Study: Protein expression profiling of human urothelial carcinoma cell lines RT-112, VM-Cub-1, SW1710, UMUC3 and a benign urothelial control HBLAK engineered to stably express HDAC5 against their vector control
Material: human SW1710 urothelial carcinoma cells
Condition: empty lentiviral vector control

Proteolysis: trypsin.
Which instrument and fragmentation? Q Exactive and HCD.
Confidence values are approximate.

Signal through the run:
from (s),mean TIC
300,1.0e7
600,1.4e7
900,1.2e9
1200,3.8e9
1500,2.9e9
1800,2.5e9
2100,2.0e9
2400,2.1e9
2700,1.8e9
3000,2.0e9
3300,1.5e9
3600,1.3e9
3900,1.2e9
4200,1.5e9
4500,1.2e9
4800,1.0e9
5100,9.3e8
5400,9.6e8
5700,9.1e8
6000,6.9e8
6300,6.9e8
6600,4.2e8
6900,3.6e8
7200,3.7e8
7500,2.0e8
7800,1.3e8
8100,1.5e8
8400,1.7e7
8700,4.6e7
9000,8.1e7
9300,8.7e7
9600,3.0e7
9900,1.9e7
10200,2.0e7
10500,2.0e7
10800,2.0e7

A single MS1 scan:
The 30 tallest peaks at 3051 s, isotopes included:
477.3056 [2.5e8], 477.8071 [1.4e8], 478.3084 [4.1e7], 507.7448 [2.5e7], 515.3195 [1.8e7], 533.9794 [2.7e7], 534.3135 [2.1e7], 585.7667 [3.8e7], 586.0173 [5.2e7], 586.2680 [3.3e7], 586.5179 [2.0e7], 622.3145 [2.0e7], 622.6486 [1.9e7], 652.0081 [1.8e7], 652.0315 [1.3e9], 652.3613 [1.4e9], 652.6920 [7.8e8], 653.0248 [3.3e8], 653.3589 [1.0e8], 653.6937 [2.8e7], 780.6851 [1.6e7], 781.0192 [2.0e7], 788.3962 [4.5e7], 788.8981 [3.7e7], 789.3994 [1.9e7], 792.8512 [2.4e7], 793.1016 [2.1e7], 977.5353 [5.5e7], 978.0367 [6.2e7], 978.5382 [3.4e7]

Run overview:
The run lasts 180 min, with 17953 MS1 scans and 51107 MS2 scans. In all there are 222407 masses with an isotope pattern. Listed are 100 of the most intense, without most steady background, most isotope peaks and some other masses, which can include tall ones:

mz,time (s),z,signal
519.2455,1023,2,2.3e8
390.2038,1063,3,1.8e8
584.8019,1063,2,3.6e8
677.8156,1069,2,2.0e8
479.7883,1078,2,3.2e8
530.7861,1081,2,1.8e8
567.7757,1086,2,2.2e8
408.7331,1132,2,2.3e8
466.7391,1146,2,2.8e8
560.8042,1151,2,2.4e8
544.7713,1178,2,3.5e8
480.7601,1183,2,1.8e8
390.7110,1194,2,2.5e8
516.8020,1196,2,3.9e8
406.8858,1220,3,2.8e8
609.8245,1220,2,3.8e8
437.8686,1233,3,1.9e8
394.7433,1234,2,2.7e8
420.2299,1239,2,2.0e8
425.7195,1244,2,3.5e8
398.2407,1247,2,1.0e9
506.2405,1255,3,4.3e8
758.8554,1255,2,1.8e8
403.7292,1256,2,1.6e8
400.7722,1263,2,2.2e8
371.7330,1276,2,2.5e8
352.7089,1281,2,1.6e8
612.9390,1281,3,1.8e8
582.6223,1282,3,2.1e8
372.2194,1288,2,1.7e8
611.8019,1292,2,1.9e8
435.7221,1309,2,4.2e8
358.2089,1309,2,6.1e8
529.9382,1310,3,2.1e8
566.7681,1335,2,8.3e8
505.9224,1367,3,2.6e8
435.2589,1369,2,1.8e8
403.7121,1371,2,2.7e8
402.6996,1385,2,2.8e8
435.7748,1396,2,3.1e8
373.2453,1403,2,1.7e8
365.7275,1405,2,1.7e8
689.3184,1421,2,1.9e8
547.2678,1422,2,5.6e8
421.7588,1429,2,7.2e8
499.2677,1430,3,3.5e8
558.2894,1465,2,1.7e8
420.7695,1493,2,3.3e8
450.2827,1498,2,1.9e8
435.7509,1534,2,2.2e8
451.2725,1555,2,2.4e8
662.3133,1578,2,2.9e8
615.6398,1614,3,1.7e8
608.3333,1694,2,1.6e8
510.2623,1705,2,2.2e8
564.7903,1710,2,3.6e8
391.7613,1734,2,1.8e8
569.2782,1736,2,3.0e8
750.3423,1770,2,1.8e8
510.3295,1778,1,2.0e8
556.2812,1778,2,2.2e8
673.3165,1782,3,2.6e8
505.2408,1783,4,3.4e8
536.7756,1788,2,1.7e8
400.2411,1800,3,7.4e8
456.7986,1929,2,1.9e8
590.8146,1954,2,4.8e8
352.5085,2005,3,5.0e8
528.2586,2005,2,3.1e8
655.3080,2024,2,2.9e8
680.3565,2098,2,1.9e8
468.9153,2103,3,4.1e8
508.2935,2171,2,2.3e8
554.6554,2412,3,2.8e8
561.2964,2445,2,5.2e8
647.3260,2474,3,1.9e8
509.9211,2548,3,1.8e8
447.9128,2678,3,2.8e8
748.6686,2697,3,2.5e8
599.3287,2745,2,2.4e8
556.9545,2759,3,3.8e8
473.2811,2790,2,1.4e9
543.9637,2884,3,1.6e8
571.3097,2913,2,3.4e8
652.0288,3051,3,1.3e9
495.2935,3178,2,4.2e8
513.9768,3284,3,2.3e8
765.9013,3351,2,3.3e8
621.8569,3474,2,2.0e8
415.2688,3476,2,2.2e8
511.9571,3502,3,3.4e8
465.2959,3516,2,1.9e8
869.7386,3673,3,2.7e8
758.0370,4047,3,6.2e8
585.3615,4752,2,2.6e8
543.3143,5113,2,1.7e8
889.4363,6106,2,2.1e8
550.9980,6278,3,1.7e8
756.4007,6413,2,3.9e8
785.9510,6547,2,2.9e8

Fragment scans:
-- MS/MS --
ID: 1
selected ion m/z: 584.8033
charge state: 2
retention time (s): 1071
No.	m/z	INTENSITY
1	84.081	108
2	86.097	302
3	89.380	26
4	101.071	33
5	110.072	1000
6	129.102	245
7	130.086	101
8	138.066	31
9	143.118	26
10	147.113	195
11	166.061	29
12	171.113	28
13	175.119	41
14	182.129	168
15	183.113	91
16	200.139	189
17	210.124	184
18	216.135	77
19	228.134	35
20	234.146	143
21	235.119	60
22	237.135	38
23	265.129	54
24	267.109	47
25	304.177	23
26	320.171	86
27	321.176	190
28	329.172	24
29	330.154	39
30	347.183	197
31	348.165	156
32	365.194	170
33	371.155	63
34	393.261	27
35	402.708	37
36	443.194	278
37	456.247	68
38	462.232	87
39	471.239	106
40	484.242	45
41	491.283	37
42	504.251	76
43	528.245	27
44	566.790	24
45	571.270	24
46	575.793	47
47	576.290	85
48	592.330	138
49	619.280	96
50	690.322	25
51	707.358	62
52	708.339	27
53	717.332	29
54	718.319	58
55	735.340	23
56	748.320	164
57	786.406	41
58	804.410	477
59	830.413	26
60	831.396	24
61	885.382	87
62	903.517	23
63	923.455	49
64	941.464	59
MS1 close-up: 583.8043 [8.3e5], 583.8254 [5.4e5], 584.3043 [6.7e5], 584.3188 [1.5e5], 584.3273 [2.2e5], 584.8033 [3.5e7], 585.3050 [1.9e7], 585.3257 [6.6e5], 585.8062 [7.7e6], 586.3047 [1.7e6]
Peptide call: QVHPDTGISSK 99%
Fragment ions: {"110.072": "Imm-H", "804.410": "y8", "86.097": "Imm-L/I", "129.102": "y1-H2O", "347.183": "b3-H2O", "147.113": "y1", "321.176": "y3", "200.139": "a2", "210.124": "b2-H2O", "365.194": "b3", "348.165": "b3-NH3", "234.146": "y2", "592.330": "y6", "84.081": "Imm-K-NH3", "471.239": "y9++", "130.086": "y1-NH3", "462.232": "y9-H2O++", "576.290": "prec-NH3++", "216.135": "y2-H2O", "371.155": "int. PDTG", "707.358": "y7", "235.119": "int. HP", "941.464": "y9", "718.319": "b7-NH3", "923.455": "y9-H2O", "575.793": "prec-H2O++", "484.242": "int. PDTGI", "786.406": "y8-H2O", "237.135": "int. VH", "402.708": "y8++", "491.283": "y5", "228.134": "b2", "101.071": "a1", "717.332": "b7-H2O", "171.113": "int. GI", "143.118": "int. GI-CO", "830.413": "b8-H2O", "571.270": "int. PDTGIS", "831.396": "b8-NH3", "735.340": "b7"}

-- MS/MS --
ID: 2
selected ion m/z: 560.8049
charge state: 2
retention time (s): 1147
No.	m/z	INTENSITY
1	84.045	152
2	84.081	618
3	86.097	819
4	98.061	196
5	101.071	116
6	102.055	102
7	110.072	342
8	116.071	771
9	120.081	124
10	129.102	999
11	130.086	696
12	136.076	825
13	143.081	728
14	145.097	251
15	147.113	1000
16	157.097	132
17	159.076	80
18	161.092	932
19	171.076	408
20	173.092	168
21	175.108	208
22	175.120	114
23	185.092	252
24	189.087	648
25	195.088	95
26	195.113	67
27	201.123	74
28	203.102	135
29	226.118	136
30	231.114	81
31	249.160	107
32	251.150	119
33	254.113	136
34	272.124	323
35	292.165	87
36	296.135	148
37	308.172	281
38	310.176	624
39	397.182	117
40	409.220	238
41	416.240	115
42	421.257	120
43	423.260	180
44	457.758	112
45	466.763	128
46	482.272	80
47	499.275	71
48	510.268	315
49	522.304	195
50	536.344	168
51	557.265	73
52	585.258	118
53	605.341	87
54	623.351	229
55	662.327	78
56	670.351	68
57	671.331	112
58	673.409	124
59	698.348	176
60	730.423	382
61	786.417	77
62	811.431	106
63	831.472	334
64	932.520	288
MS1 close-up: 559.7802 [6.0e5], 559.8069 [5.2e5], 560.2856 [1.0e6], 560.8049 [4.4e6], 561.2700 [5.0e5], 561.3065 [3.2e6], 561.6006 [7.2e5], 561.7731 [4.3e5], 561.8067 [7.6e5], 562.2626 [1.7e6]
Peptide call: STTTGHLIYK 99%
Fragment ions: {"147.113": "y1", "129.102": "y1-H2O", "161.092": "a2", "136.076": "Imm-Y", "86.097": "Imm-L/I", "130.086": "y1-NH3", "189.087": "b2", "310.176": "y2", "84.081": "Imm-K-NH3", "171.076": "b2-H2O", "730.423": "y6", "110.072": "Imm-H", "831.472": "y7", "272.124": "b3-H2O", "932.520": "y8", "308.172": "int. GHL", "185.092": "int. TT-H2O", "409.220": "int. TGHL", "175.108": "int. TT-CO", "423.260": "y3", "698.348": "b7", "536.344": "y4", "296.135": "int. TGH", "203.102": "int. TT", "466.763": "y8++", "673.409": "y5", "421.257": "int. GHLI", "251.150": "int. HL", "585.258": "b6", "397.182": "int. TTGH", "416.240": "y7++", "457.758": "y8-H2O++", "811.431": "b8", "195.088": "int. GH", "292.165": "y2-H2O", "159.076": "int. TG", "557.265": "a6", "670.351": "a7"}

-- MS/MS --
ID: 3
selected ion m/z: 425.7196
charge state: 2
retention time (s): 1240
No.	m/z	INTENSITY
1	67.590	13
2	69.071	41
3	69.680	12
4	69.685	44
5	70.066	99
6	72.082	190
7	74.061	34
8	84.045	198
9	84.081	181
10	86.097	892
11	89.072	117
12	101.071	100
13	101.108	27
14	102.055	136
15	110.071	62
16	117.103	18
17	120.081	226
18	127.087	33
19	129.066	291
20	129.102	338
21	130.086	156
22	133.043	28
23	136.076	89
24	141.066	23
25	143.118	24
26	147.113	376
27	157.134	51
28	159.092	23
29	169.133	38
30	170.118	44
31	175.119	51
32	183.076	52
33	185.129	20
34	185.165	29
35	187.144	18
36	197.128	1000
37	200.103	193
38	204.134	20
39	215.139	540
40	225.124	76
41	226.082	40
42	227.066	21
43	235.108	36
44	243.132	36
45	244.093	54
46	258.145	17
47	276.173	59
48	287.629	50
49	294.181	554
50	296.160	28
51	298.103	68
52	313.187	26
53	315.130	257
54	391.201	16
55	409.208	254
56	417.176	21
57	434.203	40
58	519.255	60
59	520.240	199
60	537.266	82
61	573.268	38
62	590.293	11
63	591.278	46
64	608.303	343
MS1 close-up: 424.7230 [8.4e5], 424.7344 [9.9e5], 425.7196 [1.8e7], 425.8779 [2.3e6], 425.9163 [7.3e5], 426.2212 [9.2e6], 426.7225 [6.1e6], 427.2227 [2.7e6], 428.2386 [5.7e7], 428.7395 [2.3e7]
Peptide call: EIAQDFK 99%
Fragment ions: {"86.097": "Imm-L/I", "294.181": "y2", "215.139": "a2", "147.113": "y1", "608.303": "y5", "129.102": "y1-H2O", "315.130": "int. AQD", "409.208": "y3", "120.081": "Imm-F", "520.240": "y4-NH3", "84.045": "Imm-E-H2O", "200.103": "int. AQ", "84.081": "Imm-K-NH3", "130.086": "y1-NH3", "102.055": "a1", "101.071": "Imm-Q", "537.266": "y4", "225.124": "b2-H2O", "519.255": "y4-H2O", "276.173": "y2-H2O", "244.093": "int. QD", "157.134": "int. IA-CO", "591.278": "y5-NH3", "243.132": "b2", "296.160": "b3-H2O", "101.108": "Imm-K", "313.187": "int. IAQ", "185.129": "int. IA", "391.201": "y3-H2O", "590.293": "y5-H2O"}

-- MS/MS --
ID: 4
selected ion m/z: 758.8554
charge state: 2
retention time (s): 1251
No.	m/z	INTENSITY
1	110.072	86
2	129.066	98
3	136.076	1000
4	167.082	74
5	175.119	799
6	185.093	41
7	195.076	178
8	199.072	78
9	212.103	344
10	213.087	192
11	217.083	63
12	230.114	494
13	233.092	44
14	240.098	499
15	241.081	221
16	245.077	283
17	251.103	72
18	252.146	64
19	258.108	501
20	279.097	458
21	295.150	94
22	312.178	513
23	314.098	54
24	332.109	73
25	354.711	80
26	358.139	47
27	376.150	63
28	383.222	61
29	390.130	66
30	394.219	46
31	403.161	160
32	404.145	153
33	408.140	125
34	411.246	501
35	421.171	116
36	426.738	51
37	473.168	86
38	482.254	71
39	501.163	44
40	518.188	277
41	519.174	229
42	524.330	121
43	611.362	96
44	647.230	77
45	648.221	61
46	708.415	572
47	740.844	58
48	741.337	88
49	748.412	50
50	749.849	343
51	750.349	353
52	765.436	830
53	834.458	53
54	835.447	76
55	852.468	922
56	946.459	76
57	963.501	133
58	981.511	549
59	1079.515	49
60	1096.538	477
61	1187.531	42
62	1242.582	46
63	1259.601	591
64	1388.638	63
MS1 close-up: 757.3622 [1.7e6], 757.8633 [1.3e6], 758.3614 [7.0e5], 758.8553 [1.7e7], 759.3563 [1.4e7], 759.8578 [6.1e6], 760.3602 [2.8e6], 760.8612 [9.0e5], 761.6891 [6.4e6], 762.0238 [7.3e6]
Peptide call: QEYDESGPSIVHR 99%
Fragment ions: {"136.076": "Imm-Y", "852.468": "y8", "765.436": "y7", "175.119": "y1", "1259.601": "y11", "708.415": "y6", "981.511": "y9", "312.178": "y2", "258.108": "b2", "411.246": "y3", "240.098": "b2-H2O", "230.114": "a2", "1096.538": "y10", "279.097": "int. YD", "750.349": "prec-H2O++ isotope", "749.849": "prec-H2O++", "245.077": "int. DE", "518.188": "b4-H2O", "519.174": "b4-NH3", "241.081": "b2-NH3", "403.161": "b3-H2O", "404.145": "b3-NH3", "963.501": "y9-H2O", "408.140": "int. EYD", "524.330": "y4", "421.171": "b3", "611.362": "y5", "295.150": "y2-NH3", "110.072": "Imm-H", "354.711": "y6++", "199.072": "int. ES-H2O", "647.230": "b5-H2O", "835.447": "y8-NH3", "167.082": "int. PS-H2O", "332.109": "int. DES", "251.103": "int. YD-CO", "482.254": "y9-H2O++", "390.130": "int. EYD-H2O", "217.083": "int. ES", "1388.638": "y12", "648.221": "b5-NH3", "383.222": "y7++", "314.098": "int. DES-H2O", "834.458": "y8-H2O", "426.738": "y8++", "748.412": "y7-NH3", "1079.515": "y10-NH3", "1242.582": "y11-NH3", "394.219": "y3-NH3", "1187.531": "b11-H2O", "185.093": "int. PS"}

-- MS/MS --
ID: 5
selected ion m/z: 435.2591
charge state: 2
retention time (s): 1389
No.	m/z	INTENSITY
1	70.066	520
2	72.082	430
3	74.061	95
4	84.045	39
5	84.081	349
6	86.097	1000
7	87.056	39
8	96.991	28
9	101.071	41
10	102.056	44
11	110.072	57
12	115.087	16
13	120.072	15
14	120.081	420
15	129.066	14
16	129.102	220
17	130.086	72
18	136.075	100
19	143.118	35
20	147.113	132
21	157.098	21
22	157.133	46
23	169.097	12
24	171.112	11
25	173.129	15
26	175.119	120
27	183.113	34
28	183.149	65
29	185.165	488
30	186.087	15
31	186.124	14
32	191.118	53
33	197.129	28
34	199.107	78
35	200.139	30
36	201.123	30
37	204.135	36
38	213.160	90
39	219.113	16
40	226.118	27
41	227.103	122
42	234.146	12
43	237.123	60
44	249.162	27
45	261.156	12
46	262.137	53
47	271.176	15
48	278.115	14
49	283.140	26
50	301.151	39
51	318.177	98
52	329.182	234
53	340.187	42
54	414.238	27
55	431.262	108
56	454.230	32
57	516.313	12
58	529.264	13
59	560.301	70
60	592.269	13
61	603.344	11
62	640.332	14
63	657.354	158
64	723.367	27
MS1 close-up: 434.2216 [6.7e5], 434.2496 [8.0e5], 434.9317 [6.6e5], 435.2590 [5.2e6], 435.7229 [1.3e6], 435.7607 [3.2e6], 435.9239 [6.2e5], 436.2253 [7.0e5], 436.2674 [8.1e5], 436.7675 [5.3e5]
Peptide call: VIPELNGK 99%
Fragment ions: {"86.097": "Imm-L/I", "70.066": "Imm-P", "185.165": "a2", "72.082": "Imm-V", "84.081": "Imm-K-NH3", "329.182": "y6++", "129.102": "y1-H2O", "657.354": "y6", "147.113": "y1", "227.103": "int. PE", "431.262": "y4", "318.177": "y3", "213.160": "b2", "199.107": "int. PE-CO", "130.086": "y1-NH3", "560.301": "y5", "102.056": "Imm-E", "340.187": "int. IPE", "84.045": "Imm-E-H2O", "301.151": "y3-NH3", "87.056": "Imm-N", "204.135": "y2", "454.230": "int. PELN", "414.238": "y4-NH3", "640.332": "y6-NH3", "186.124": "y2-H2O"}

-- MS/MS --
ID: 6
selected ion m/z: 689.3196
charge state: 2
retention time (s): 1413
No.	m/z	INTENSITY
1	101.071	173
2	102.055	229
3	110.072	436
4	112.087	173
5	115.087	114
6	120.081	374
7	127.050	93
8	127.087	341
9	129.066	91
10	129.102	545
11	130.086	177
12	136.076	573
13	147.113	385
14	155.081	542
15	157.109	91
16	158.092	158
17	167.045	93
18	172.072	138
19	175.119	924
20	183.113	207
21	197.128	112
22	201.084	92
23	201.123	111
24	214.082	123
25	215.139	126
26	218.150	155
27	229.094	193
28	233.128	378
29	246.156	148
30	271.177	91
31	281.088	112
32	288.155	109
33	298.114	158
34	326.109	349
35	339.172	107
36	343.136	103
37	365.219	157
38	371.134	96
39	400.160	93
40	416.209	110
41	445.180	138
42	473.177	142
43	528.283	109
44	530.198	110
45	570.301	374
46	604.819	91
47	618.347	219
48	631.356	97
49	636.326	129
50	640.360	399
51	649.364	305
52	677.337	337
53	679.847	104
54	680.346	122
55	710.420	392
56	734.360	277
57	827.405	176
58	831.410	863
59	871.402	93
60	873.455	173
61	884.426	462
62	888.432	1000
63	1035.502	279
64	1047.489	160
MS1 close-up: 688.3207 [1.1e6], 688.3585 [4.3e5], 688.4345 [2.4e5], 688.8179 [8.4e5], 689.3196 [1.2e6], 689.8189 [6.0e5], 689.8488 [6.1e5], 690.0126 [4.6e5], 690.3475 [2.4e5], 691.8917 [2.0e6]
Peptide call: GGGGNFGPGPGSNFR 99%
Fragment ions: {"888.432": "y9", "175.119": "y1", "831.410": "y8", "120.081": "Imm-F", "326.109": "b5-NH3", "677.337": "y6", "1035.502": "y10", "734.360": "y7", "229.094": "b4", "112.087": "Imm-R-NH3", "158.092": "y1-NH3", "473.177": "b6-NH3", "172.072": "b3", "416.209": "y8++", "530.198": "b7-NH3", "343.136": "b5", "871.402": "y9-NH3", "157.109": "y1-H2O"}

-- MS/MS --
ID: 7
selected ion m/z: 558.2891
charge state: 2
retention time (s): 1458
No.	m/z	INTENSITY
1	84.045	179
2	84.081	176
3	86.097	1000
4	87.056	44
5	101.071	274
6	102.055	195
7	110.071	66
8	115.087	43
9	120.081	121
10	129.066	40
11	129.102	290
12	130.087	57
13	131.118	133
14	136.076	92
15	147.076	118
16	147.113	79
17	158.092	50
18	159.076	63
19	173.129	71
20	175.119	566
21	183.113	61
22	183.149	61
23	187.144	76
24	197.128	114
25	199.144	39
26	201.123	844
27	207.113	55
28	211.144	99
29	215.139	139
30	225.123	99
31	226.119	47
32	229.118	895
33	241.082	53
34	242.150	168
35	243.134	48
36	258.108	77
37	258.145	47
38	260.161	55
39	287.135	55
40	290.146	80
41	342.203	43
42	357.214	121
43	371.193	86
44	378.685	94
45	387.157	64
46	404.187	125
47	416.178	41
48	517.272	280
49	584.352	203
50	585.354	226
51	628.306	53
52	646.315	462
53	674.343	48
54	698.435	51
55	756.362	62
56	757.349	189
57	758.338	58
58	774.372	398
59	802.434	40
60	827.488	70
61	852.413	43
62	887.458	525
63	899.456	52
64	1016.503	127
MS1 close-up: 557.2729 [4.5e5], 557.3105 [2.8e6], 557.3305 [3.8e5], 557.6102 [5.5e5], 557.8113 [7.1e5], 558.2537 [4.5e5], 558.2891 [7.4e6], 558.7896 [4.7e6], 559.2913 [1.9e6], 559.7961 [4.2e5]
Peptide call: VELQELNDR 99%
Fragment ions: {"86.097": "Imm-L/I", "229.118": "b2", "201.123": "a2", "175.119": "y1", "887.458": "y7", "646.315": "y5", "774.372": "y6", "517.272": "y4", "101.071": "Imm-Q", "102.055": "Imm-E", "757.349": "y6-NH3", "84.045": "Imm-E-H2O", "242.150": "int. LQ", "215.139": "int. EL-CO", "1016.503": "y8", "404.187": "y3", "225.123": "int. EL-H2O", "378.685": "y6-H2O++", "371.193": "int. ELQ", "290.146": "y2", "258.108": "int. QE", "756.362": "y6-H2O", "628.306": "y5-H2O", "158.092": "y1-NH3", "243.134": "int. EL", "87.056": "Imm-N", "342.203": "b3"}

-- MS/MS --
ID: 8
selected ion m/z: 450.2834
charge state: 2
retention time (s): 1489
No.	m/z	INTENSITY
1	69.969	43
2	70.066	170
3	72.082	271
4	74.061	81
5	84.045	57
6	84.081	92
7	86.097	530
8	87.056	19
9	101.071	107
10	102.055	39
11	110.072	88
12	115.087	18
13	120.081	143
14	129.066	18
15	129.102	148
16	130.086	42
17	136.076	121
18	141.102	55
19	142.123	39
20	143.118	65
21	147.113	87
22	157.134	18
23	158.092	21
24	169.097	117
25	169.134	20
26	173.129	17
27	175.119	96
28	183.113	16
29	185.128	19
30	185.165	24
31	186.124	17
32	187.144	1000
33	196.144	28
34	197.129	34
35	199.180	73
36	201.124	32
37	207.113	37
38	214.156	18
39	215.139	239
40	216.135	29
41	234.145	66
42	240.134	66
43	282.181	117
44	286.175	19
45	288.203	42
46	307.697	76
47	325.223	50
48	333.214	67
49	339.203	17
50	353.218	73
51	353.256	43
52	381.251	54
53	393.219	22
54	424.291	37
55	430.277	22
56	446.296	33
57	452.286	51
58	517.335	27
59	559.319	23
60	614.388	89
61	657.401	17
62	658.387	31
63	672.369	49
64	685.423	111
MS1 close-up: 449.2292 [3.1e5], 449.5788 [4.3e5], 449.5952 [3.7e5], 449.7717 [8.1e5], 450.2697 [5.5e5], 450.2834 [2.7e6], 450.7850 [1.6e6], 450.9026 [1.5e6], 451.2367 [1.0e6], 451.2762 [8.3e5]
Peptide call: TIAPALVSK 99%
Fragment ions: {"187.144": "a2", "86.097": "Imm-L/I", "72.082": "Imm-V", "215.139": "b2", "70.066": "Imm-P", "129.102": "y1-H2O", "169.097": "int. AP", "282.181": "int. IAP", "685.423": "y7", "84.081": "Imm-K-NH3", "614.388": "y6", "147.113": "y1", "74.061": "a1", "307.697": "y6++", "353.218": "int. IAPA", "333.214": "y3", "240.134": "int. APA", "234.145": "y2", "141.102": "int. AP-CO", "381.251": "int. PALV", "130.086": "y1-NH3", "197.129": "b2-H2O", "446.296": "y4", "216.135": "y2-H2O", "517.335": "y5", "185.128": "int. IA", "286.175": "b3", "157.134": "int. IA-CO"}

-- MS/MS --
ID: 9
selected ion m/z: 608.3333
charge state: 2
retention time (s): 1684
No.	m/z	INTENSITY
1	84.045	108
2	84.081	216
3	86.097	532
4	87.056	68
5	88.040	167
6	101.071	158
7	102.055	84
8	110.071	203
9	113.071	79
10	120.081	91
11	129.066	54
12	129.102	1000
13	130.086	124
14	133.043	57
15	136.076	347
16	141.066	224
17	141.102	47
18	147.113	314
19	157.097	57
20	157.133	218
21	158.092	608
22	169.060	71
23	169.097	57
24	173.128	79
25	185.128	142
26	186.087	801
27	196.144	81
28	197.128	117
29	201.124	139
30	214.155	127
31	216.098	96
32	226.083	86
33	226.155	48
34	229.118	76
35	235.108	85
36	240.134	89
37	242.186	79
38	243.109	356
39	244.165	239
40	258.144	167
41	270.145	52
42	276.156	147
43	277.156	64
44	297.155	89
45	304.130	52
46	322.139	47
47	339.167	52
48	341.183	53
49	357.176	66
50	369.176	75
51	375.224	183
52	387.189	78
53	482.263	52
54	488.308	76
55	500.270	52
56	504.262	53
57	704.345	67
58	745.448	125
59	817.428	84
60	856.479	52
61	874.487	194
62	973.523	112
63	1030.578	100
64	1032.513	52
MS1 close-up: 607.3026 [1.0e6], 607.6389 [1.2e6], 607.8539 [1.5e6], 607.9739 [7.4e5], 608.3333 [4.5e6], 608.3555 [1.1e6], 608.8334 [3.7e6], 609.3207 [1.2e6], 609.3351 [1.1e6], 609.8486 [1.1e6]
Peptide call: NAGVEGSLIVEK 99%
Fragment ions: {"129.102": "y1-H2O", "186.087": "b2", "158.092": "a2", "86.097": "Imm-L/I", "243.109": "b3", "147.113": "y1", "84.081": "Imm-K-NH3", "874.487": "y8", "375.224": "y3", "258.144": "y2-H2O", "101.071": "int. AG-CO", "276.156": "y2", "201.124": "int. SL", "745.448": "y7", "130.086": "y1-NH3", "84.045": "Imm-E-H2O", "1030.578": "y10", "226.083": "b3-NH3", "102.055": "Imm-E", "173.128": "int. SL-CO", "387.189": "int. EGSL", "488.308": "y4", "229.118": "int. VE", "169.060": "b2-NH3", "87.056": "a1", "357.176": "int. AGVE", "157.097": "int. GV", "129.066": "int. AG", "856.479": "y8-H2O"}

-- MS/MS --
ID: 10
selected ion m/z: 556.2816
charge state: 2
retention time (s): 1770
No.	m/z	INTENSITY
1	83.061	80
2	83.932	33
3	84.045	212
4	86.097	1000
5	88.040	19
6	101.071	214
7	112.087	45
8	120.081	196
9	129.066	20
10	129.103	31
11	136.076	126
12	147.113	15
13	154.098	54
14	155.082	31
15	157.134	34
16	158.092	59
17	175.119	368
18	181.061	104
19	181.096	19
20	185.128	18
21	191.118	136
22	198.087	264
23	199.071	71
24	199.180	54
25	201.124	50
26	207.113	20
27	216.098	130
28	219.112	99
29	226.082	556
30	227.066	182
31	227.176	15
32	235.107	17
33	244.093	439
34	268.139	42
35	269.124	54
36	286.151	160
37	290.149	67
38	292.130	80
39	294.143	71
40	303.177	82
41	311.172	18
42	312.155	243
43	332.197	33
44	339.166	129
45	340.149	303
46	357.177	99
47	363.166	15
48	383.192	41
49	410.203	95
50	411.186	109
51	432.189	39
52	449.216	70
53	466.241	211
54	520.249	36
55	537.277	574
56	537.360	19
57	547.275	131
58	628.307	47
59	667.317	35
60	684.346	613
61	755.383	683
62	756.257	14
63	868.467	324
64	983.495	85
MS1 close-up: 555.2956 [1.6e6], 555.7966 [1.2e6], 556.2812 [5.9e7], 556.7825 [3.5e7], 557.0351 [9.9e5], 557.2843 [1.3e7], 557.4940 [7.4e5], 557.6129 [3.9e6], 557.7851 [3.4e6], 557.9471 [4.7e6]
Peptide call: QDIAFAYQR 99%
Fragment ions: {"86.097": "Imm-L/I", "755.383": "y6", "684.346": "y5", "537.277": "y4", "226.082": "b2-H2O", "244.093": "b2", "175.119": "y1", "868.467": "y7", "340.149": "b3-NH3", "101.071": "a1", "84.045": "Imm-Q-NH3", "466.241": "y3", "120.081": "Imm-F", "227.066": "b2-NH3", "286.151": "y2-NH3", "191.118": "int. AF-CO", "547.275": "prec-H2O++", "216.098": "a2", "339.166": "b3-H2O", "136.076": "Imm-Y", "411.186": "b4-NH3", "219.112": "int. AF", "357.177": "b3", "410.203": "b4-H2O", "983.495": "y8", "303.177": "y2", "292.130": "int. YQ", "449.216": "y3-NH3", "290.149": "int. AFA", "158.092": "y1-NH3", "628.307": "b6-H2O", "112.087": "Imm-R-NH3", "520.249": "y4-NH3", "667.317": "y5-NH3", "157.134": "int. IA-CO", "332.197": "int. IAF", "207.113": "int. AY-CO", "88.040": "Imm-D", "185.128": "int. IA", "235.107": "int. AY", "363.166": "int. AYQ"}

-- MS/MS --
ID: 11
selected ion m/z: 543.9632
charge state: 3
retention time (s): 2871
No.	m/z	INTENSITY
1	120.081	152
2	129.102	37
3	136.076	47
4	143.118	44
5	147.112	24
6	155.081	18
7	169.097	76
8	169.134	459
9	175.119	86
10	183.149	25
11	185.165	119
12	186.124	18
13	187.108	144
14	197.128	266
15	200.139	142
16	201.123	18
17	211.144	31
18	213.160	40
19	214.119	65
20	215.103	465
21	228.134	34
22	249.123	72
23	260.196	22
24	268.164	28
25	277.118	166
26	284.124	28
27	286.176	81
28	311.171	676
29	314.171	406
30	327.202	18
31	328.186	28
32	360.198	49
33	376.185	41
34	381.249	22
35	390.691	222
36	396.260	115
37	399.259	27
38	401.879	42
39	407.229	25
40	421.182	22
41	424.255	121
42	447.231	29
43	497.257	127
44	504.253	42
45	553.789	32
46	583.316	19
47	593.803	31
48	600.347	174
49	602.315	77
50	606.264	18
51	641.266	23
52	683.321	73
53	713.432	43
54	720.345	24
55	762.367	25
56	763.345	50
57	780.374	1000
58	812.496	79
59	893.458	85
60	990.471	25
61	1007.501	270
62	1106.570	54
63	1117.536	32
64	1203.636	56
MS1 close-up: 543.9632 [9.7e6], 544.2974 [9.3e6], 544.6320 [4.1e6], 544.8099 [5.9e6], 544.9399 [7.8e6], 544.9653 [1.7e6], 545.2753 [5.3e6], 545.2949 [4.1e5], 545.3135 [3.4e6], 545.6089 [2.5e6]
Peptide call: VDVIPVNLPGEHGQR 99%
Fragment ions: {"780.374": "y7", "311.171": "int. PVN", "215.103": "b2", "169.134": "int. PV-CO", "314.171": "b3", "1007.501": "y9", "197.128": "int. PV", "390.691": "y7++", "187.108": "a2", "200.139": "int. NL-CO", "497.257": "y4", "424.255": "int. IPVN", "185.165": "int. VI-CO", "175.119": "y1", "893.458": "y8", "286.176": "a3", "602.315": "y11++", "683.321": "y6", "214.119": "int. VN", "1106.570": "y10", "763.345": "y7-NH3", "360.198": "y3", "504.253": "y9++", "213.160": "int. VI", "228.134": "int. NL", "553.789": "y10++", "593.803": "y11-NH3++", "211.144": "int. IP", "447.231": "y8++", "268.164": "int. LPG", "328.186": "int. DVI", "284.124": "int. PGE", "183.149": "int. IP-CO", "990.471": "y9-NH3", "762.367": "y7-H2O", "421.182": "int. PGEH", "155.081": "int. PG", "186.124": "int. VN-CO", "606.264": "int. PGEHGQ", "327.202": "int. VNL"}

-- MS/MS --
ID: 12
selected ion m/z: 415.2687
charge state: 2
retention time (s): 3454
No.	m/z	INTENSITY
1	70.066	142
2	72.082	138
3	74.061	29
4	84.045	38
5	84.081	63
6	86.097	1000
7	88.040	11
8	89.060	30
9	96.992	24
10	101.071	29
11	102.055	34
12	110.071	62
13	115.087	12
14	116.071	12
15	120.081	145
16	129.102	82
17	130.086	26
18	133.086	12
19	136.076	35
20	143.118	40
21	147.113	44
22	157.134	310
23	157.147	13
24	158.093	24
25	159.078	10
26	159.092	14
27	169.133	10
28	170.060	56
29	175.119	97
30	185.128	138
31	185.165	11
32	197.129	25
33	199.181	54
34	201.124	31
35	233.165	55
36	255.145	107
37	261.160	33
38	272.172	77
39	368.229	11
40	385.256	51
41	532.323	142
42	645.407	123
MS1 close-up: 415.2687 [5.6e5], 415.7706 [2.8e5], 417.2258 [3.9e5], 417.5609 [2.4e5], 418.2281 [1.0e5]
Peptide call: ALLFIPR 98%
Fragment ions: {"86.097": "Imm-L/I", "157.134": "a2", "120.081": "Imm-F", "532.323": "y4", "70.066": "Imm-P", "185.128": "b2", "645.407": "y5", "255.145": "y2-NH3", "175.119": "y1", "272.172": "y2", "233.165": "int. LF-CO", "385.256": "y3", "261.160": "int. LF", "158.093": "y1-NH3", "368.229": "y3-NH3"}

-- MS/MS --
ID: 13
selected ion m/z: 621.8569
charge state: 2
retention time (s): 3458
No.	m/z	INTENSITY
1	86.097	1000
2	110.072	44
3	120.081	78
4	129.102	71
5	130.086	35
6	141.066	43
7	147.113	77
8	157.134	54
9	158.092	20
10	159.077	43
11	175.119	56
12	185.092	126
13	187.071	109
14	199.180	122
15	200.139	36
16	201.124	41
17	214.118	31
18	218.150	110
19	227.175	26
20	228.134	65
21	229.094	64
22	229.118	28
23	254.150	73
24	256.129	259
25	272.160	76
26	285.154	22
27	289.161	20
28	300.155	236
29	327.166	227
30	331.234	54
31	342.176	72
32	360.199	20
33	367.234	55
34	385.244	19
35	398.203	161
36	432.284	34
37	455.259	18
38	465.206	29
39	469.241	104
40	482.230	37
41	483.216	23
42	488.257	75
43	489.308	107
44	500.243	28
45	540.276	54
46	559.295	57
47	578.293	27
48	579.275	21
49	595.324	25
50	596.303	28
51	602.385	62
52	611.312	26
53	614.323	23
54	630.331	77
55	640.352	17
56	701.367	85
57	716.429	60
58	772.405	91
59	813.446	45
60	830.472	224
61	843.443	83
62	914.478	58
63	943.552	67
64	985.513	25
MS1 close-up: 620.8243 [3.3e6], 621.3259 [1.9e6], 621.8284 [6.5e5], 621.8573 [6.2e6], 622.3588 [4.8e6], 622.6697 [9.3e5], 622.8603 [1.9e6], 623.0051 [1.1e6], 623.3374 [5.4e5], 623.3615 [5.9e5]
Peptide call: ADLINNLGTIAK 99%
Fragment ions: {"86.097": "Imm-L/I", "300.155": "b3", "830.472": "y8", "199.180": "int. LI-CO", "218.150": "y2", "187.071": "b2", "147.113": "y1", "272.160": "a3", "342.176": "int. INN", "129.102": "y1-H2O", "943.552": "y9", "228.134": "int. IN", "229.094": "int. NN", "602.385": "y6", "716.429": "y7", "331.234": "y3", "813.446": "y8-NH3", "159.077": "a2", "201.124": "y2-NH3", "200.139": "y2-H2O", "130.086": "y1-NH3", "432.284": "y4", "229.118": "int. DL", "227.175": "int. LI", "285.154": "int. NLG", "385.244": "int. LGTI", "455.259": "int. LINN"}

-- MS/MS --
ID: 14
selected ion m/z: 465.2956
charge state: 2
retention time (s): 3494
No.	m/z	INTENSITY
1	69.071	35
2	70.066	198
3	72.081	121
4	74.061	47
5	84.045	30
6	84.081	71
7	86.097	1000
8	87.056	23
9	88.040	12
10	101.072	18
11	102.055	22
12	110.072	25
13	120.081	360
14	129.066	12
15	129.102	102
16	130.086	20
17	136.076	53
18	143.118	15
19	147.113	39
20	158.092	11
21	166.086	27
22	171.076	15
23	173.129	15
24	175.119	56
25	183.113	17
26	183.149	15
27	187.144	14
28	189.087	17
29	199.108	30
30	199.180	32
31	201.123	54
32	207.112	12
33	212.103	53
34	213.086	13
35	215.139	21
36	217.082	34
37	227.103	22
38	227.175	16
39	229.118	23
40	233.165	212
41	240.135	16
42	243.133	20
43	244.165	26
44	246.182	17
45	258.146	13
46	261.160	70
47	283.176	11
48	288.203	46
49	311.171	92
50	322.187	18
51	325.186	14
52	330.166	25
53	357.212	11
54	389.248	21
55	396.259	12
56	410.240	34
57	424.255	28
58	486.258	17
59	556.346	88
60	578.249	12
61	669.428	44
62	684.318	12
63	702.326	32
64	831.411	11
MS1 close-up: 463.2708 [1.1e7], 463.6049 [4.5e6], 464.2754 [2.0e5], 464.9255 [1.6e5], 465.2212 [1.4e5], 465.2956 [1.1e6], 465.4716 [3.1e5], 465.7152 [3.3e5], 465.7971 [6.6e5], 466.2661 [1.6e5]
Peptide call: FIIPNVVK 85% / other 15%
Fragment ions: {"86.097": "Imm-L/I", "120.081": "Imm-F", "233.165": "a2", "70.066": "Imm-P", "72.081": "Imm-V", "129.102": "y1-H2O", "311.171": "int. PNV", "556.346": "y5", "84.081": "Imm-K-NH3", "261.160": "b2", "212.103": "int. PN", "669.428": "y6", "147.113": "y1", "410.240": "int. PNVV", "199.180": "int. II-CO", "424.255": "int. IPNV", "87.056": "Imm-N", "130.086": "y1-NH3", "246.182": "y2", "227.175": "int. II", "325.186": "int. IPN"}

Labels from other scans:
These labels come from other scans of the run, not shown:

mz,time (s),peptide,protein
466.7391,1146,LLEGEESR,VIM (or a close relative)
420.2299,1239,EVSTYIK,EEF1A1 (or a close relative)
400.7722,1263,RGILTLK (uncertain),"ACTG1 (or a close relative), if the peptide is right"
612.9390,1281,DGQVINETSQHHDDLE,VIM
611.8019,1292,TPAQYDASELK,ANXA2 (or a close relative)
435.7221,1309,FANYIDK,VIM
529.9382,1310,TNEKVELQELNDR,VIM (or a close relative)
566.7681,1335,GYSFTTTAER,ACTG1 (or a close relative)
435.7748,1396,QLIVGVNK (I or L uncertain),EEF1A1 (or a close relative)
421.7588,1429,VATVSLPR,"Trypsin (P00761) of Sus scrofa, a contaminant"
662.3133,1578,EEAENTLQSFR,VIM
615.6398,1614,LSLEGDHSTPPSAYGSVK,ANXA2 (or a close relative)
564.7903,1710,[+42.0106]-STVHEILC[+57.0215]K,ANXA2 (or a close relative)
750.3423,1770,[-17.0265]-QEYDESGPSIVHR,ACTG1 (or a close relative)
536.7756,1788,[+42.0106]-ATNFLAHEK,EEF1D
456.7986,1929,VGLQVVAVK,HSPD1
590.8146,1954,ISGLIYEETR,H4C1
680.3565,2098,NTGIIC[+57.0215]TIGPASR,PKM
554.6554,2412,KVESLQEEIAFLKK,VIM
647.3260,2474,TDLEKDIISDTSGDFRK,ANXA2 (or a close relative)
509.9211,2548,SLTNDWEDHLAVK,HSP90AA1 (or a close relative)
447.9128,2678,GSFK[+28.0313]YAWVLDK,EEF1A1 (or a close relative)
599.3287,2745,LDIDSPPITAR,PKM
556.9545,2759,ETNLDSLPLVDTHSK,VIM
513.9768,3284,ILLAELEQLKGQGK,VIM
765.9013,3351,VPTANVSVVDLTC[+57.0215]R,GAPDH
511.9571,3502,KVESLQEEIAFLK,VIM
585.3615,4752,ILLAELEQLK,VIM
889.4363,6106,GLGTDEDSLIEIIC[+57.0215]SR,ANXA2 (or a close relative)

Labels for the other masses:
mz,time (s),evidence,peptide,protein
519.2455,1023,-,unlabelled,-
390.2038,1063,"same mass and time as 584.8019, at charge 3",QVHPDTGISSK,H2BC5 (or a close relative)
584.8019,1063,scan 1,QVHPDTGISSK,H2BC5 (or a close relative)
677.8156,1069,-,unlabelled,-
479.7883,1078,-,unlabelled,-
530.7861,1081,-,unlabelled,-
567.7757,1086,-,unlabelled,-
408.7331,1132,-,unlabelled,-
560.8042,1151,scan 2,STTTGHLIYK,EEF1A1 (or a close relative)
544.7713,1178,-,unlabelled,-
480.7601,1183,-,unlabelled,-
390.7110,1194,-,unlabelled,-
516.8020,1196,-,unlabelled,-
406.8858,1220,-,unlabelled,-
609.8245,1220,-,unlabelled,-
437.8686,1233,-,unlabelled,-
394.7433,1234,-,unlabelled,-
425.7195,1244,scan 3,EIAQDFK,H3C1 (or a close relative)
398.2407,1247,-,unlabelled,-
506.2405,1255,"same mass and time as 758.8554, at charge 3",QEYDESGPSIVHR,ACTG1 (or a close relative)
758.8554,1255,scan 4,QEYDESGPSIVHR,ACTG1 (or a close relative)
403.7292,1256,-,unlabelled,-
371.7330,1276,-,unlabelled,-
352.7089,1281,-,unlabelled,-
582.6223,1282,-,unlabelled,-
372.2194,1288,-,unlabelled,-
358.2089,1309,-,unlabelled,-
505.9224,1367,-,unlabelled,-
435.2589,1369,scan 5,VIPELNGK,GAPDH
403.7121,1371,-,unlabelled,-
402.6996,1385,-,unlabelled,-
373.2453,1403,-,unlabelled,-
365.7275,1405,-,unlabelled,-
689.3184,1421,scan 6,GGGGNFGPGPGSNFR,HNRNPA2B1
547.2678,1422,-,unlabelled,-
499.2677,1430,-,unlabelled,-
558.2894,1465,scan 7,VELQELNDR,VIM (or a close relative)
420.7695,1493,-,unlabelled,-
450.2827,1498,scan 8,TIAPALVSK,ENO1
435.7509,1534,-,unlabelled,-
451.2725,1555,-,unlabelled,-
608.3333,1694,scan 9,NAGVEGSLIVEK,HSPD1
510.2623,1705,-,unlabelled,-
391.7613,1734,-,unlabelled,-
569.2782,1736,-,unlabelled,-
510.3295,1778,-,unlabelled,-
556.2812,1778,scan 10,QDIAFAYQR,ANXA2
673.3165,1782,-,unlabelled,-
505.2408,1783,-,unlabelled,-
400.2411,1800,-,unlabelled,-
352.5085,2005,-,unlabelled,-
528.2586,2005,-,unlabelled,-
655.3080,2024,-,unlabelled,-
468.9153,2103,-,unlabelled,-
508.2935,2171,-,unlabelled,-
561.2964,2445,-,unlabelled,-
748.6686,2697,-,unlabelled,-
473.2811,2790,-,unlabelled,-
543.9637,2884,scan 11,VDVIPVNLPGEHGQR,FN1
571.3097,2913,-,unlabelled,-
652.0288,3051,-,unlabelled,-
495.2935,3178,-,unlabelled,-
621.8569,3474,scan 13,ADLINNLGTIAK,HSP90AA1 (or a close relative)
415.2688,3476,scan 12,ALLFIPR,HSP90AB1 (or a close relative)
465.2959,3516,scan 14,FIIPNVVK,LDHA
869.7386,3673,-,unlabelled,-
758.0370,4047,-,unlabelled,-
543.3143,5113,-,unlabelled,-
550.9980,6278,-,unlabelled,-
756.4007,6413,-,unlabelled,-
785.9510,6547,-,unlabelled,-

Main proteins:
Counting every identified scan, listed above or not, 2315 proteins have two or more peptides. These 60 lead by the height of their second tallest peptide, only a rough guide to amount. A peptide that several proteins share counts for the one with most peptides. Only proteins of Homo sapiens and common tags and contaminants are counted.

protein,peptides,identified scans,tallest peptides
"Actin, cytoplasmic 2 (ACTG1, P63261)",30,77,8.3e8 7.7e8 5.3e8
"Elongation factor 1-alpha 1 (EEF1A1, P68104) (or a close relative)",25,52,6.9e8 6.2e8 3.7e8
"Vimentin (VIM, P08670)",48,175,5.4e8 4.2e8 3.8e8
"Histone H4 (H4C1, P62805)",8,33,4.8e8 4.2e8 5.0e7
"Histone H2A type 2-A (H2AC18, Q6FI13) (or a close relative)",6,17,7.4e8 3.8e8 1.3e8
"Histone H2B type 1-D (H2BC5, P58876) (or a close relative)",5,24,1.4e9 3.6e8 1.6e7
"Histone H3.1 (H3C1, P68431)",8,12,7.4e8 3.5e8 1.9e7
"Glyceraldehyde-3-phosphate dehydrogenase (GAPDH, P04406)",21,64,3.6e8 3.3e8 1.8e8
"Annexin A2 (ANXA2, P07355)",28,60,3.6e8 2.2e8 2.1e8
"Heat shock protein HSP 90-beta (HSP90AB1, P08238)",28,57,3.2e8 2.2e8 1.2e8
"Heat shock protein HSP 90-alpha (HSP90AA1, P07900)",35,62,2.1e8 2.0e8 1.8e8
"Pyruvate kinase PKM (PKM, P14618)",32,72,2.4e8 1.9e8 6.8e7
"60 kDa heat shock protein, mitochondrial (HSPD1, P10809)",39,92,1.9e8 1.6e8 1.5e8
"Heterogeneous nuclear ribonucleoproteins A2/B1 (HNRNPA2B1, P22626)",26,51,1.9e8 1.6e8 9.2e7
"Alpha-enolase (ENO1, P06733)",23,51,1.9e8 1.5e8 1.4e8
"L-lactate dehydrogenase A chain (LDHA, P00338)",16,29,1.9e8 1.5e8 1.5e8
"Fibronectin (FN1, P02751)",73,137,1.6e8 1.4e8 1.3e8
"Tubulin alpha-1B chain (TUBA1B, P68363) (or a close relative)",23,73,2.4e8 1.4e8 1.4e8
"L-lactate dehydrogenase B chain (LDHB, P07195)",15,32,1.4e8 1.3e8 1.2e8
"Fructose-bisphosphate aldolase A (ALDOA, P04075)",23,44,1.4e8 1.2e8 9.1e7
"Peroxiredoxin-1 (PRDX1, Q06830)",15,19,1.4e8 1.1e8 1.0e8
"Aldo-keto reductase family 1 member B1 (AKR1B1, P15121)",19,26,1.6e8 1.0e8 1.0e8
"Heat shock cognate 71 kDa protein (HSPA8, P11142)",27,46,1.4e8 9.8e7 9.3e7
"Endoplasmin (HSP90B1, P14625)",26,38,9.8e7 9.6e7 7.6e7
"Heat shock protein beta-1 (HSPB1, P04792)",16,28,1.3e8 9.6e7 7.5e7
"Cathepsin D (CTSD, P07339)",17,28,9.4e7 9.4e7 6.3e7
"Elongation factor 1-delta (EEF1D, P29692)",9,11,1.7e8 9.1e7 5.9e7
"Tubulin beta chain (TUBB, P07437)",24,43,1.1e8 9.0e7 7.8e7
"ADP/ATP translocase 2 (SLC25A5, P05141)",17,29,8.8e7 8.3e7 7.7e7
"Endoplasmic reticulum chaperone BiP (HSPA5, P11021)",25,48,8.6e7 8.2e7 6.3e7
"Nucleophosmin (NPM1, P06748)",5,12,8.5e7 8.0e7 9.4e6
"Heterogeneous nuclear ribonucleoproteins C1/C2 (HNRNPC, P07910)",11,24,8.3e7 7.9e7 6.1e7
"ATP synthase F(1) complex subunit alpha, mitochondrial (ATP5F1A, P25705)",23,38,8.4e7 7.7e7 7.2e7
"Elongation factor 2 (EEF2, P13639)",36,51,8.4e7 7.6e7 4.8e7
"Peptidyl-prolyl cis-trans isomerase A (PPIA, P62937)",11,24,1.3e8 7.6e7 7.3e7
"Heterogeneous nuclear ribonucleoprotein K (HNRNPK, P61978)",15,36,7.6e7 7.2e7 6.7e7
"Nucleolin (NCL, P19338)",23,36,8.1e7 7.1e7 5.5e7
"Heterogeneous nuclear ribonucleoprotein A1 (HNRNPA1, P09651) (or a close relative)",18,36,1.1e8 7.0e7 6.8e7
"ATP synthase F(1) complex subunit beta, mitochondrial (ATP5F1B, P06576)",19,45,7.2e7 6.9e7 5.4e7
"Elongation factor 1-gamma (EEF1G, P26641)",22,44,8.7e7 6.8e7 5.2e7
"Eukaryotic initiation factor 4A-I (EIF4A1, P60842)",19,25,9.4e7 6.6e7 3.7e7
"Profilin-1 (PFN1, P07737)",11,21,6.9e7 6.4e7 2.3e7
"Ubiquitin-ribosomal protein eS31 fusion protein (RPS27A, P62979)",7,14,1.4e8 6.4e7 1.5e7
"Glutathione S-transferase P (GSTP1, P09211)",12,24,8.4e7 6.1e7 3.9e7
"Keratin, type II cytoskeletal 8 (KRT8, P05787)",17,24,1.0e8 6.0e7 4.7e7
"Calreticulin (CALR, P27797)",15,24,6.8e7 5.9e7 5.1e7
"Small ribosomal subunit protein uS2 (RPSA, P08865)",11,15,8.5e7 5.9e7 4.4e7
"Cofilin-1 (CFL1, P23528)",10,14,6.5e7 5.9e7 2.4e7
"Nucleoside diphosphate kinase A (NME1, P15531)",9,14,6.4e7 5.9e7 5.7e7
"Alpha-actinin-4 (ACTN4, O43707)",43,71,6.3e7 5.8e7 5.7e7
"Filamin-A (FLNA, P21333)",90,126,5.7e7 5.7e7 4.0e7
"Malate dehydrogenase, mitochondrial (MDH2, P40926)",16,21,6.8e7 5.7e7 5.1e7
"Prelamin-A/C (LMNA, P02545)",27,35,6.3e7 5.6e7 5.0e7
"Neutral alpha-glucosidase AB (GANAB, Q14697)",34,51,6.4e7 5.5e7 5.2e7
"Heterogeneous nuclear ribonucleoprotein U (HNRNPU, Q00839)",29,42,6.5e7 5.5e7 4.2e7
"Glutaminase kidney isoform, mitochondrial (GLS, O94925)",22,29,7.9e7 5.5e7 2.6e7
"Myosin-9 (MYH9, P35579)",84,146,6.2e7 5.4e7 5.0e7
"Phosphoglycerate kinase 1 (PGK1, P00558)",15,28,5.6e7 5.4e7 5.1e7
"Thioredoxin-dependent peroxide reductase, mitochondrial (PRDX3, P30048)",10,18,6.3e7 5.2e7 4.8e7
"Heterogeneous nuclear ribonucleoprotein D0 (HNRNPD, Q14103)",11,20,5.4e7 5.1e7 4.7e7